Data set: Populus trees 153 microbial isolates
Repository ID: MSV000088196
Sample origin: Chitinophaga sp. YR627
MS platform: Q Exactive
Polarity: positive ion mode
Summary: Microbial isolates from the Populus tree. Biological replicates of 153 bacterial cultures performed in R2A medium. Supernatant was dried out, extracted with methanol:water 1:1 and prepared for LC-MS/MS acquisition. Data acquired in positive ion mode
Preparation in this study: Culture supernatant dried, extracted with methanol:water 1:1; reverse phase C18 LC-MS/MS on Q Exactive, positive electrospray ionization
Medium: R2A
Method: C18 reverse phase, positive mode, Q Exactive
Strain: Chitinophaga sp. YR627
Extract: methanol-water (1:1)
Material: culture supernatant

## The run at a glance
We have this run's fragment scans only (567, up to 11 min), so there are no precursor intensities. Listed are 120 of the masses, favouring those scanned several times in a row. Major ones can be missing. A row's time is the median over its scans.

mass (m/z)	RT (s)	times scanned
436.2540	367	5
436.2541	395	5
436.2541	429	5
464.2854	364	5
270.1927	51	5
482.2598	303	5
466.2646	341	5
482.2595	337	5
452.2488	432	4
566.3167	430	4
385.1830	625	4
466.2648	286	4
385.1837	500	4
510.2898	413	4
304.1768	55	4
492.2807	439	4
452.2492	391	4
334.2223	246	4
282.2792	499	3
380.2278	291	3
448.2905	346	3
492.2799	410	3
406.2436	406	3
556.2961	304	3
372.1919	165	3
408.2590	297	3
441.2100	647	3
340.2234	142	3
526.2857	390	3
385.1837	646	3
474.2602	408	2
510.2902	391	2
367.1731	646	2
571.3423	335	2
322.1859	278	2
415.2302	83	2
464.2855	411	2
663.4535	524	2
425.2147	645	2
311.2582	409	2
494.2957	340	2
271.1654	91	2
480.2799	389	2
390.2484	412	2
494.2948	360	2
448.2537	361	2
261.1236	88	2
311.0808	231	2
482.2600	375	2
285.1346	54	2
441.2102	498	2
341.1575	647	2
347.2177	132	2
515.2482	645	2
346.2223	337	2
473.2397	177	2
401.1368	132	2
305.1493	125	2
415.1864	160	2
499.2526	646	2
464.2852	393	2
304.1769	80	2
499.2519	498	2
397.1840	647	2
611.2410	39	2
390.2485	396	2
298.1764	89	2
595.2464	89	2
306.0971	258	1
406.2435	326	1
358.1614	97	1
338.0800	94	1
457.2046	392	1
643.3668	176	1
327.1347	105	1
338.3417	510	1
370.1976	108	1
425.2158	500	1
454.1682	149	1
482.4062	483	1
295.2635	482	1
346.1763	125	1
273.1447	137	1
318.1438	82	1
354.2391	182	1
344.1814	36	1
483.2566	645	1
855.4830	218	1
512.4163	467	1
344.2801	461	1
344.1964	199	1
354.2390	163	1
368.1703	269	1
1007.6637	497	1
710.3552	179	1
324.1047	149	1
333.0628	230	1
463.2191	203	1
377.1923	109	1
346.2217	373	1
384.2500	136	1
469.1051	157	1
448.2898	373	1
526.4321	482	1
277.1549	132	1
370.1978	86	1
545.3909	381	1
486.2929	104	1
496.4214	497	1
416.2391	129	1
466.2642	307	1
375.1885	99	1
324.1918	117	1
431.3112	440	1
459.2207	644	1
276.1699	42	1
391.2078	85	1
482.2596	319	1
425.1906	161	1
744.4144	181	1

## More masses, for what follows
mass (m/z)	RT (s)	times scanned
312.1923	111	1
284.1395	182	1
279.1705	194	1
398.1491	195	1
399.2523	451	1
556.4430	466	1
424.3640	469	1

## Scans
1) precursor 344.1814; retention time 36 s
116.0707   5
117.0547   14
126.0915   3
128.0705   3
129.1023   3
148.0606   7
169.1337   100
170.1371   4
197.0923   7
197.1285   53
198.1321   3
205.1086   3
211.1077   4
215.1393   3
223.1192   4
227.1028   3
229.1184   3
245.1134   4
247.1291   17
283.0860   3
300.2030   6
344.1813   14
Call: [M+H]+ of C15H25N3O6; a weak lead is Pro-Val-Glu, CC(C)C(NC(=O)C1CCCN1)C(=O)NC(CCC(=O)O)C(=O)O or something close to it.
Fragment ions: 344.1813 C15H26N3O6+ precursor; 247.1291 C10H19N2O5+ (C5H7NO lost); 197.1285 C10H17N2O2+; 197.0923 C9H13N2O3+; 169.1337 C9H17N2O+; 148.0606 C5H10NO4+; 117.0547 C5H9O3+; 116.0707 C5H10NO2+

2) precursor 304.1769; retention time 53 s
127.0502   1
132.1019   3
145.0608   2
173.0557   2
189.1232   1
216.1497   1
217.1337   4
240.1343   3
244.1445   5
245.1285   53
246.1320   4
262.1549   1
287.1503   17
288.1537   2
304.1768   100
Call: [M+H]+ of C15H21N5O2; a weak lead is N=C(N)NCCCC1NC(=O)C(Cc2ccccc2)NC1=O or something close to it. Class: Carboxylic acids and derivatives.
Fragment ions: 304.1768 C15H22N5O2+ precursor; 287.1503 C15H19N4O2+ (NH3 lost); 245.1285 C14H17N2O2+ (CH5N3 lost); 244.1445 C14H18N3O+ (CH4N2O lost); 217.1337 C13H17N2O+ (C2H5N3O lost); 132.1019 C6H14NO2+

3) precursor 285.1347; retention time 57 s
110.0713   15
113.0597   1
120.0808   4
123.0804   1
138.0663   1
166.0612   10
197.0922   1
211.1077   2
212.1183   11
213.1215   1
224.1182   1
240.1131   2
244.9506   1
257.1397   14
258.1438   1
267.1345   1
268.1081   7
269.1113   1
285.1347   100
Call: [M+H]+ of C15H16N4O2; a weak lead is CYCLO(-HIS-PHE), O=C1NC(Cc2cnc[nH]2)C(=O)NC1Cc1ccccc1 or something close to it. Class: Carboxylic acids and derivatives.
Fragment ions: 285.1347 C15H17N4O2+ precursor; 268.1081 C15H14N3O2+ (NH3 lost); 257.1397 C14H17N4O+ (CO lost); 240.1131 C14H14N3O+ (CH3NO lost); 224.1182 C14H14N3+ (CH3NO2 lost); 212.1183 C13H14N3+ (C2H3NO2 lost); 166.0612 C7H8N3O2+; 138.0663 C6H8N3O+; 120.0808 C8H10N+; 110.0713 C5H8N3+

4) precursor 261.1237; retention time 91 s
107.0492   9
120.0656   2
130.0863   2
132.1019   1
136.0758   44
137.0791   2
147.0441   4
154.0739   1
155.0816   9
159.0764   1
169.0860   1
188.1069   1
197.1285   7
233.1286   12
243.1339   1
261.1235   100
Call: Level 3: C14H16N2O3 | [M+H]+ | cyclo(tyrosyl-prolyl) or isomer | O=C1C(Cc2ccc(O)cc2)N=C(O)C2CCCN12. Belongs to Carboxylic acids and derivatives.
Fragment ions: 261.1235 C14H17N2O3+ precursor; 233.1286 C13H17N2O2+ (CO lost); 188.1069 C12H14NO+ (C2H3NO2 lost); 155.0816 C7H11N2O2+; 147.0441 C9H7O2+; 136.0758 C8H10NO+; 107.0492 C7H7O+

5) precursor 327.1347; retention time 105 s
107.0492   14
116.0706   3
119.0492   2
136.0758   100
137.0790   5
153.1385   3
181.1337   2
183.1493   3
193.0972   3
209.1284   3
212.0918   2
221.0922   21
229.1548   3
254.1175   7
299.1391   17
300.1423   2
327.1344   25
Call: [M+H]+ of C18H18N2O4; a weak lead is O=C1NC(Cc2ccc(O)cc2)C(=O)NC1Cc1ccc(O)cc1 or something close to it.
Fragment ions: 327.1344 C18H19N2O4+ precursor; 299.1391 C17H19N2O3+ (CO lost); 254.1175 C16H16NO2+ (C2H3NO2 lost); 221.0922 C11H13N2O3+; 136.0758 C8H10NO+; 107.0492 C7H7O+

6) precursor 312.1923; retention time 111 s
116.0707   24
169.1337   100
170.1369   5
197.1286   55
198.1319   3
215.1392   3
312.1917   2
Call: [M+H]+ of C15H25N3O4; a weak lead is Pro-Val-Pro, CC(C)C(NC(=O)C1CCCN1)C(=O)N1CCCC1C(=O)O or something close to it. Class: Carboxylic acids and derivatives.
Fragment ions: 312.1917 C15H26N3O4+ precursor; 197.1286 C10H17N2O2+; 169.1337 C9H17N2O+; 116.0707 C5H10NO2+
Chance of each structure for C15H25N3O4 [M+H]+: 0.30 Pro-Val-Pro, CC(C)C(NC(=O)C1CCCN1)C(=O)N1CCCC1C(=O)O; 0.11 Val-pro-pro, CC(C)C(N)C(=O)N1CCCC1C(=O)N1CCCC1C(=O)O; 0.59 none of these

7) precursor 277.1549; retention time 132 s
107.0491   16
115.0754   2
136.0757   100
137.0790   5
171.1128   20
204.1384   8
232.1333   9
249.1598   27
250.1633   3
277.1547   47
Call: Level 3: C15H20N2O3 | [M+H]+ | Cyclo(Tyr-Leu) or isomer | CC(C)CC1NC(=O)C(Cc2ccc(O)cc2)NC1=O. Class: Carboxylic acids and derivatives.
Fragment ions: 277.1547 C15H21N2O3+ precursor; 249.1598 C14H21N2O2+ (CO lost); 232.1333 C14H18NO2+ (CH3NO lost); 171.1128 C8H15N2O2+; 136.0757 C8H10NO+; 107.0491 C7H7O+

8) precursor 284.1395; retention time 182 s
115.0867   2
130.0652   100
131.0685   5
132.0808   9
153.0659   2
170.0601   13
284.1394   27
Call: Putatively cyclo(L-Trp-L-Pro) (C16H17N3O2, [M+H]+): O=C1NC(Cc2c[nH]c3ccccc23)C(=O)N2CCCC12. Belongs to Organic acids and derivatives > Carboxylic acids and derivatives.
Fragment ions: 284.1394 C16H18N3O2+ precursor; 170.0601 C11H8NO+; 153.0659 C7H9N2O2+ (*C1NC(=O)C2CCCN2C1=O); 132.0808 C9H10N+ (*Cc1c[nH]c2ccccc12); 130.0652 C9H8N+ indolylmethyl (quinolinium); 115.0867 C5H11N2O+

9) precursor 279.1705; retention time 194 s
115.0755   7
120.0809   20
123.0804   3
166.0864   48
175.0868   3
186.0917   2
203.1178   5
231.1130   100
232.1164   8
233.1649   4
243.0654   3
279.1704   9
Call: [M+H]+ of C15H22N2O3; a weak lead is H-Leu-Phe-OH, CC(C)CC(N)C(=O)NC(Cc1ccccc1)C(=O)O or something close to it. Class: Carboxylic acids and derivatives.
Fragment ions: 279.1704 C15H23N2O3+ precursor; 233.1649 C14H21N2O+ (CH2O2 lost); 231.1130 C13H15N2O2+; 203.1178 C12H15N2O+ (C3H8O2 lost); 166.0864 C9H12NO2+; 120.0809 C8H10N+; 115.0755 C6H11O2+

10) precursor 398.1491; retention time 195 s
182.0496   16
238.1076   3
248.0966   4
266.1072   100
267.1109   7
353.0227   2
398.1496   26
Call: Likely 2-Methylthioribosyl-trans-zeatin, CSc1nc(NCC=C(C)CO)c2ncn(C3OC(CO)C(O)C3O)c2n1 (C16H23N5O5S, [M+H]+).
Fragment ions: 398.1496 C16H24N5O5S+ precursor; 266.1072 C11H16N5OS+ (*n1cnc2c(NCC=C(C)CO)nc(SC)nc21); 248.0966 C11H14N5S+; 182.0496 C6H8N5S+
Chance of each structure for C16H23N5O5S [M+H]+: 0.70 2-Methylthioribosyl-trans-zeatin, CSc1nc(NCC=C(C)CO)c2ncn(C3OC(CO)C(O)C3O)c2n1; 0.30 none of these

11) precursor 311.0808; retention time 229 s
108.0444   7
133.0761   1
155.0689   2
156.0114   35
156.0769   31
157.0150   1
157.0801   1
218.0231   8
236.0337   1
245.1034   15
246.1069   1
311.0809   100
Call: C12H14N4O4S, seen as [M+H]+. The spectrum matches Sulfadimethoxine, c1cc(S(=O)(=O)Nc2cc(OC)nc(OC)n2)ccc1N (MSI level 2). Compound class: Benzene and substituted derivatives.
Fragment ions: 311.0809 C12H15N4O4S+ precursor; 245.1034 C12H13N4O2+ (H2O2S lost); 218.0231 C6H8N3O4S+ (*S(=O)(=O)Nc1cc(OC)nc(OC)n1); 156.0769 C6H10N3O2+ (*Nc1cc(OC)nc(OC)n1); 156.0114 C6H6NO2S+ (*S(=O)(=O)c1ccc(N)cc1); 108.0444 C6H6NO+

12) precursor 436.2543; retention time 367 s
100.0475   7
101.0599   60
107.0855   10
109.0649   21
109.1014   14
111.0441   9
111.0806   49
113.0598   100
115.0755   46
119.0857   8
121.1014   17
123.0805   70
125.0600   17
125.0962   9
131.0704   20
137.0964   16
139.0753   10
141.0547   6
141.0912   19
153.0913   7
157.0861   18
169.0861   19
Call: Ion C20H38NO9+, likely [M+NH4]+ of C20H34O9; structure open.
Fragment ions: 169.0861 C9H13O3+; 157.0861 C8H13O3+; 153.0913 C9H13O2+; 141.0912 C8H13O2+; 141.0547 C7H9O3+; 139.0753 C8H11O2+; 137.0964 C9H13O+; 131.0704 C6H11O3+; 125.0962 C8H13O+; 125.0600 C7H9O2+; 121.1014 C9H13+; 119.0857 C9H11+; 115.0755 C6H11O2+; 113.0598 C6H9O2+; 111.0806 C7H11O+; 111.0441 C6H7O2+; 109.1014 C8H13+; 109.0649 C7H9O+; 107.0855 C8H11+; 101.0599 C5H9O2+

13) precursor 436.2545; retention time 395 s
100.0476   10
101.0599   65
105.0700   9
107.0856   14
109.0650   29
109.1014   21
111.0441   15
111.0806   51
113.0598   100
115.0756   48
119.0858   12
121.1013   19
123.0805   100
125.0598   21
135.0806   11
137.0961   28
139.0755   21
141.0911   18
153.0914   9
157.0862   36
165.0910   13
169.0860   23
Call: Ion C20H38NO9+, likely [M+NH4]+ of C20H34O9; structure open.
Fragment ions: 169.0860 C9H13O3+; 165.0910 C10H13O2+; 157.0862 C8H13O3+; 153.0914 C9H13O2+; 141.0911 C8H13O2+; 139.0755 C8H11O2+; 137.0961 C9H13O+; 135.0806 C9H11O+; 125.0598 C7H9O2+; 121.1013 C9H13+; 119.0858 C9H11+; 115.0756 C6H11O2+; 113.0598 C6H9O2+; 111.0806 C7H11O+; 111.0441 C6H7O2+; 109.1014 C8H13+; 109.0650 C7H9O+; 107.0856 C8H11+; 105.0700 C8H9+; 101.0599 C5H9O2+

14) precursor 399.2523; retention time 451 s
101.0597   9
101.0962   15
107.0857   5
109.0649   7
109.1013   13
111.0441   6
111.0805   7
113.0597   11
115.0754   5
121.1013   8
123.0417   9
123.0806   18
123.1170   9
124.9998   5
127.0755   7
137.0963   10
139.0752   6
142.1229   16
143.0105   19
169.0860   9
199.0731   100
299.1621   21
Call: Likely Tri(butoxyethyl)phosphate, CCCCOCCOP(=O)(OCCOCCCC)OCCOCCCC (C18H39O7P, [M+H]+). Class: Organic phosphoric acids and derivatives.
Fragment ions: 299.1621 C12H28O6P+ (*OP(=O)(OCCOCCCC)OCCOCCCC); 199.0731 C6H16O5P+; 169.0860 C9H13O3+; 143.0105 C2H8O5P+; 139.0752 C8H11O2+; 137.0963 C9H13O+; 127.0755 C7H11O2+; 124.9998 C2H6O4P+; 123.1170 C9H15+; 121.1013 C9H13+; 115.0754 C6H11O2+; 113.0597 C6H9O2+; 111.0805 C7H11O+; 111.0441 C6H7O2+; 109.1013 C8H13+; 109.0649 C7H9O+; 107.0857 C8H11+; 101.0962 C6H13O+ (*CCOCCCC); 101.0597 C5H9O2+
Chance of each structure for C18H39O7P [M+H]+: 0.88 Tri(butoxyethyl)phosphate, CCCCOCCOP(=O)(OCCOCCCC)OCCOCCCC; 0.12 none of these

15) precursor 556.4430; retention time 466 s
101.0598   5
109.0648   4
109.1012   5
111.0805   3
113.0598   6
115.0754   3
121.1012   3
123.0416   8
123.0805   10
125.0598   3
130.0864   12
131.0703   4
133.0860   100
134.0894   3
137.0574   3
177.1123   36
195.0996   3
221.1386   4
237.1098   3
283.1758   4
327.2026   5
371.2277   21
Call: [M+NH4]+ of C28H58O9; a weak lead is Octaethylene glycol monododecyl ether, CCCCCCCCCCCCOCCOCCOCCOCCOCCOCCOCCOCCO or something close to it. Class: Organooxygen compounds.
Fragment ions: 371.2277 C16H35O9+; 327.2026 C14H31O8+; 221.1386 C10H21O5+; 177.1123 C8H17O4+; 133.0860 C6H13O3+; 113.0598 C6H9O2+; 109.1012 C8H13+; 101.0598 C5H9O2+

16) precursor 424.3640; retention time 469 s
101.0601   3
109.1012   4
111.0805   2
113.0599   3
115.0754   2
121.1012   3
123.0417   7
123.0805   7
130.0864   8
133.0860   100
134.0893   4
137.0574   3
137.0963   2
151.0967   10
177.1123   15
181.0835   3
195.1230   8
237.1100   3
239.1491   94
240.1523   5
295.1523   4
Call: Likely Laureth-5, CCCCCCCCCCCCOCCOCCOCCOCCOCCO or a close isomer (C22H46O6, [M+NH4]+). Class: Organooxygen compounds.
Fragment ions: 239.1491 C10H23O6+; 195.1230 C8H19O5+; 151.0967 C6H15O4+
Chance of each structure for C22H46O6 [M+NH4]+: 0.43 Laureth-5, CCCCCCCCCCCCOCCOCCOCCOCCOCCO; 0.17 CCCCCCCCCCC(C)OCCOCCOCCOCCOCCO; 0.04 CCCCCCCCCC(CC)OCCOCCOCCOCCOCCO; 0.03 CCCCCCCC(CCCC)OCCOCCOCCOCCOCCO; 0.33 none of these

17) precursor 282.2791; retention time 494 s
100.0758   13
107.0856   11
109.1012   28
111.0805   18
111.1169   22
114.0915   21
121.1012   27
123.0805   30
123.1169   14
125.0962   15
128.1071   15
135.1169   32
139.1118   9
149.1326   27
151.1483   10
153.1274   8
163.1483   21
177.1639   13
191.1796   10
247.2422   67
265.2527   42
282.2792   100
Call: A weak lead: FA 18:1 amide, C18H35NO, [M+H]+.
Fragment ions: 282.2792 C18H36NO+ precursor; 265.2527 C18H33O+ (NH3 lost); 247.2422 C18H31+ (H2O + NH3 lost); 153.1274 C10H17O+; 151.1483 C11H19+; 149.1326 C11H17+; 139.1118 C9H15O+; 135.1169 C10H15+; 128.1071 C7H14NO+; 125.0962 C8H13O+; 123.1169 C9H15+; 121.1012 C9H13+; 114.0915 C6H12NO+; 111.1169 C8H15+; 111.0805 C7H11O+; 109.1012 C8H13+; 107.0856 C8H11+; 100.0758 C5H10NO+

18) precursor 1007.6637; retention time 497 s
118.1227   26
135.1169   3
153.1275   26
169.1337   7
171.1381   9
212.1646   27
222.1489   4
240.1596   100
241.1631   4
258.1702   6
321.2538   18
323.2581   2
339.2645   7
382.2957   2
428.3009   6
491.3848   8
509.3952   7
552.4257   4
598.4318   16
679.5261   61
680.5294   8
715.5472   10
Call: [M+H]+ of C51H94N2O17; a weak lead is CCCCCCCC(CC(=O)NC(CO)C(=O)NC(CO)CC(C)C)OC(=O)CC(CCCCCCC)OC(=O)CC(CCCCCCC)OC1OC(C)C(O)C(OC2OC(C)C(O)C(O)C2O)C1O or something close to it. Class: Fatty Acyls.
Fragment ions: 715.5472 C39H75N2O9+; 679.5261 C39H71N2O7+; 598.4318 C33H60NO8+; 509.3952 C29H53N2O5+; 491.3848 C29H51N2O4+; 428.3009 C23H42NO6+; 339.2645 C19H35N2O3+; 321.2538 C19H33N2O2+; 258.1702 C13H24NO4+; 240.1596 C13H22NO3+; 212.1646 C12H22NO2+; 171.1381 C10H19O2+; 169.1337 C9H17N2O+; 153.1275 C10H17O+; 118.1227 C6H16NO+
Chance of each structure for C51H94N2O17 [M+H]+: 0.19 CCCCCCCC(CC(=O)NC(CO)C(=O)NC(CO)CC(C)C)OC(=O)CC(CCCCCCC)OC(=O)CC(CCCCCCC)OC1OC(C)C(O)C(OC2OC(C)C(O)C(O)C2O)C1O; 0.81 none of these

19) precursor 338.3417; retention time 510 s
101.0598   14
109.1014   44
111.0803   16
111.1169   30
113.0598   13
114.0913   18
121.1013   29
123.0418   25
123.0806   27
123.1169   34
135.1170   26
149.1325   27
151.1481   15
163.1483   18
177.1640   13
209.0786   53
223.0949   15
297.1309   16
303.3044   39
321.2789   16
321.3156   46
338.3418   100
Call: A weak lead: FA 22:1 amide, C22H43NO, [M+H]+.
Fragment ions: 338.3418 C22H44NO+ precursor; 321.3156 C22H41O+ (NH3 lost); 303.3044 C22H39+ (H2O + NH3 lost); 177.1640 C13H21+; 163.1483 C12H19+; 151.1481 C11H19+; 149.1325 C11H17+; 135.1170 C10H15+; 123.1169 C9H15+; 121.1013 C9H13+; 114.0913 C6H12NO+; 111.1169 C8H15+; 111.0803 C7H11O+; 109.1014 C8H13+

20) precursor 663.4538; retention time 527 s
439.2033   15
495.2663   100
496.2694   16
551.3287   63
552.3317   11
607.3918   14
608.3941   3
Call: Neutral formula C42H63O4P ([M+H]+); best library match Tris(2,4-di-tert-butylphenyl)phosphate, SMILES CC(C)(C)c1ccc(OP(=O)(Oc2ccc(C(C)(C)C)cc2C(C)(C)C)Oc2ccc(C(C)(C)C)cc2C(C)(C)C)c(C(C)(C)C)c1. Class: Organic acids and derivatives / Organic phosphoric acids and derivatives.
Fragment ions: 607.3918 C38H56O4P+ (C4H8 lost); 551.3287 C34H48O4P+; 495.2663 C30H40O4P+; 439.2033 C26H32O4P+

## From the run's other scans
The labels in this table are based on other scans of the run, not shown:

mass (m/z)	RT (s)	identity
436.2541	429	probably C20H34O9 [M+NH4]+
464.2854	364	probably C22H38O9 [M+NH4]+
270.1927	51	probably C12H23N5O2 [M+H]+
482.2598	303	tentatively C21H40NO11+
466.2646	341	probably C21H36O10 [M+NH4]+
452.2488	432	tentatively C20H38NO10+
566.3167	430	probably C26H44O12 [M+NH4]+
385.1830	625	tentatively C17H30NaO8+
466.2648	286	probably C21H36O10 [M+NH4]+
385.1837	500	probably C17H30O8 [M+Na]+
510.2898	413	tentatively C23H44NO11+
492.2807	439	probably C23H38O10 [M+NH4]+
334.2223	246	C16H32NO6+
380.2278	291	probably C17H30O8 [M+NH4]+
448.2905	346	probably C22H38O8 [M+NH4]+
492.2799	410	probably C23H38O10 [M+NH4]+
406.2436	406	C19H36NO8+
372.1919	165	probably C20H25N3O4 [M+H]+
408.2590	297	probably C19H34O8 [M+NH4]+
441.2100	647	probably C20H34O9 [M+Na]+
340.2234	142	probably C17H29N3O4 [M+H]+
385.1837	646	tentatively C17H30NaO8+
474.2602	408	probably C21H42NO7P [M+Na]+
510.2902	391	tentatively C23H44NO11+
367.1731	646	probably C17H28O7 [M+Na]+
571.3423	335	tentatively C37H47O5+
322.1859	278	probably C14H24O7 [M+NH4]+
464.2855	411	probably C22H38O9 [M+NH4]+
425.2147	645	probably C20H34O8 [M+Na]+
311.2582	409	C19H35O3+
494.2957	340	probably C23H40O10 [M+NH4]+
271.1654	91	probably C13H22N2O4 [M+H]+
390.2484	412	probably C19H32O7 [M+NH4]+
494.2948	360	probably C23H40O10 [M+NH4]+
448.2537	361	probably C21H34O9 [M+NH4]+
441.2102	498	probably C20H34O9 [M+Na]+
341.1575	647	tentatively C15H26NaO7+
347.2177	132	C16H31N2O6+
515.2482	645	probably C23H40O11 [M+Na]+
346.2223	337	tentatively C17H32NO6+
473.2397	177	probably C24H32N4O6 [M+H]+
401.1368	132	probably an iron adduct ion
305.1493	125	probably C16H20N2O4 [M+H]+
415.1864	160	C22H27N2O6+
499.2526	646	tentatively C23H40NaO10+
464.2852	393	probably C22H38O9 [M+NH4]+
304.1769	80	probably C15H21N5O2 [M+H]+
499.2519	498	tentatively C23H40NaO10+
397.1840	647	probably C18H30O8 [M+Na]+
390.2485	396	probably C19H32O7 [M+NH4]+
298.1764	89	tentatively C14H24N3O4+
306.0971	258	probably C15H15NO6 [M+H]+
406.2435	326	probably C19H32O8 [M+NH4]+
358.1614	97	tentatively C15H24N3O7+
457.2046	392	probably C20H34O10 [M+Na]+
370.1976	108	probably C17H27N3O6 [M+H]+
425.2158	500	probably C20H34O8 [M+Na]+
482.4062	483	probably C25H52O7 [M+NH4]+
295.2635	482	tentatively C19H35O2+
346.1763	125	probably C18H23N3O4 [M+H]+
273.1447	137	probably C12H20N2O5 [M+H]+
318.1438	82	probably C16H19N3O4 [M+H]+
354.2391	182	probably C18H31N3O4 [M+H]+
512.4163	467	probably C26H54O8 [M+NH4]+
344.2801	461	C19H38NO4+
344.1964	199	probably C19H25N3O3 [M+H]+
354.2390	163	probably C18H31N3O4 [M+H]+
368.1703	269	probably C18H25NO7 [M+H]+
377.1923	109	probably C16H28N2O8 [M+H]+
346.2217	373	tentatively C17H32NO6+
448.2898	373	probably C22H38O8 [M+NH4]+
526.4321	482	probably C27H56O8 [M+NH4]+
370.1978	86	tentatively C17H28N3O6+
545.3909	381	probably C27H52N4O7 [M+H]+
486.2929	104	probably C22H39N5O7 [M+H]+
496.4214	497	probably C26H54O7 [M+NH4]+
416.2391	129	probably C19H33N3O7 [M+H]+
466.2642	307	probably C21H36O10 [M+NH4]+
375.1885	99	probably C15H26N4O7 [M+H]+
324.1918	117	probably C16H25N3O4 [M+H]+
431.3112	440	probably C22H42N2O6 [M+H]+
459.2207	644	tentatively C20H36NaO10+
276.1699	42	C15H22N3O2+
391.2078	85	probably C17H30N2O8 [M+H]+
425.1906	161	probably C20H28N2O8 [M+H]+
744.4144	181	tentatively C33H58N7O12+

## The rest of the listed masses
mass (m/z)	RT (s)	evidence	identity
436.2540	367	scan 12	probably C20H34O9 [M+NH4]+
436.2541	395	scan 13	probably C20H34O9 [M+NH4]+
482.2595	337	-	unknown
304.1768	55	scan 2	tentatively N=C(N)NCCCC1NC(=O)C(Cc2ccccc2)NC1=O or an isomer, C15H21N5O2 [M+H]+
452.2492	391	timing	probably [M+NH4]+ of the molecule that gives 457.2046 (C20H34O10)
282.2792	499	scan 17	tentatively FA 18:1 amide, C18H35NO [M+H]+, usually a lab contaminant
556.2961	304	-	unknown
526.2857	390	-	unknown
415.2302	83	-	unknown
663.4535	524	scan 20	putatively Tris(2,4-di-tert-butylphenyl)phosphate, C42H63O4P [M+H]+, usually a lab contaminant
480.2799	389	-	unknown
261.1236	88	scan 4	tentatively cyclo(tyrosyl-prolyl) or an isomer, C14H16N2O3 [M+H]+
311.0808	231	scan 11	putatively Sulfadimethoxine, C12H14N4O4S [M+H]+, often an added standard
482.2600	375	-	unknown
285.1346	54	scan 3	tentatively CYCLO(-HIS-PHE) or an isomer, C15H16N4O2 [M+H]+
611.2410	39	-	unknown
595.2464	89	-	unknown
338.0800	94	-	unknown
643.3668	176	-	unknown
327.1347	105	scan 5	tentatively O=C1NC(Cc2ccc(O)cc2)C(=O)NC1Cc1ccc(O)cc1 or an isomer, C18H18N2O4 [M+H]+
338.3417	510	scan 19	tentatively FA 22:1 amide, C22H43NO [M+H]+, usually a lab contaminant
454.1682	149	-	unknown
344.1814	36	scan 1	tentatively Pro-Val-Glu or an isomer, C15H25N3O6 [M+H]+
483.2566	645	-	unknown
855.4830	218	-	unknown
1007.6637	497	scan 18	tentatively CCCCCCCC(CC(=O)NC(CO)C(=O)NC(CO)CC(C)C)OC(=O)CC(CCCCCCC)OC(=O)CC(CCCCCCC)OC1OC(C)C(O)C(OC2OC(C)C(O)C(O)C2O)C1O or an isomer, C51H94N2O17 [M+H]+
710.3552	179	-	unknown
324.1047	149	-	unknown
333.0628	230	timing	probably [M+Na]+ of the molecule that gives 311.0808 (putatively Sulfadimethoxine), often an added standard
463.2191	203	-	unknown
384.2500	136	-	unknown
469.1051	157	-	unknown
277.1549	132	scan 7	tentatively Cyclo(Tyr-Leu) or an isomer, C15H20N2O3 [M+H]+
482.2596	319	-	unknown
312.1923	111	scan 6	tentatively Pro-Val-Pro or an isomer, C15H25N3O4 [M+H]+
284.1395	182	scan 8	putatively cyclo(L-Trp-L-Pro), C16H17N3O2 [M+H]+
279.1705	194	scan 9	tentatively H-Leu-Phe-OH or an isomer, C15H22N2O3 [M+H]+
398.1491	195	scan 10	likely 2-Methylthioribosyl-trans-zeatin, C16H23N5O5S [M+H]+
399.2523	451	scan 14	likely Tri(butoxyethyl)phosphate, C18H39O7P [M+H]+, usually a lab contaminant
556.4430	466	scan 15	tentatively Octaethylene glycol monododecyl ether or an isomer, C28H58O9 [M+NH4]+, usually a lab contaminant
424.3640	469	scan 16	likely Laureth-5 or an isomer, C22H46O6 [M+NH4]+, usually a lab contaminant

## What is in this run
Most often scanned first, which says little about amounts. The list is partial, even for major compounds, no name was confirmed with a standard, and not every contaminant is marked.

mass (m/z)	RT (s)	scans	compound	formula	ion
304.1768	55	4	tentatively N=C(N)NCCCC1NC(=O)C(Cc2ccccc2)NC1=O or an isomer	C15H21N5O2	[M+H]+
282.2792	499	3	tentatively FA 18:1 amide, usually a lab contaminant	C18H35NO	[M+H]+
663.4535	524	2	putatively Tris(2,4-di-tert-butylphenyl)phosphate, usually a lab contaminant	C42H63O4P	[M+H]+
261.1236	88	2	tentatively cyclo(tyrosyl-prolyl) or an isomer	C14H16N2O3	[M+H]+
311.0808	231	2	putatively Sulfadimethoxine, often an added standard	C12H14N4O4S	[M+H]+
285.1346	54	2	tentatively CYCLO(-HIS-PHE) or an isomer	C15H16N4O2	[M+H]+
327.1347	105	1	tentatively O=C1NC(Cc2ccc(O)cc2)C(=O)NC1Cc1ccc(O)cc1 or an isomer	C18H18N2O4	[M+H]+
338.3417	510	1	tentatively FA 22:1 amide, usually a lab contaminant	C22H43NO	[M+H]+
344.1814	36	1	tentatively Pro-Val-Glu or an isomer	C15H25N3O6	[M+H]+
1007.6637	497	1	tentatively CCCCCCCC(CC(=O)NC(CO)C(=O)NC(CO)CC(C)C)OC(=O)CC(CCCCCCC)OC(=O)CC(CCCCCCC)OC1OC(C)C(O)C(OC2OC(C)C(O)C(O)C2O)C1O or an isomer	C51H94N2O17	[M+H]+
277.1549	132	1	tentatively Cyclo(Tyr-Leu) or an isomer	C15H20N2O3	[M+H]+
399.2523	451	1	likely Tri(butoxyethyl)phosphate, usually a lab contaminant	C18H39O7P	[M+H]+
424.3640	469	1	likely Laureth-5 or an isomer, usually a lab contaminant	C22H46O6	[M+NH4]+
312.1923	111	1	tentatively Pro-Val-Pro or an isomer	C15H25N3O4	[M+H]+
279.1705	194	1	tentatively H-Leu-Phe-OH or an isomer	C15H22N2O3	[M+H]+
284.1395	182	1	putatively cyclo(L-Trp-L-Pro)	C16H17N3O2	[M+H]+
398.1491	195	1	likely 2-Methylthioribosyl-trans-zeatin	C16H23N5O5S	[M+H]+
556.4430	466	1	tentatively Octaethylene glycol monododecyl ether or an isomer, usually a lab contaminant	C28H58O9	[M+NH4]+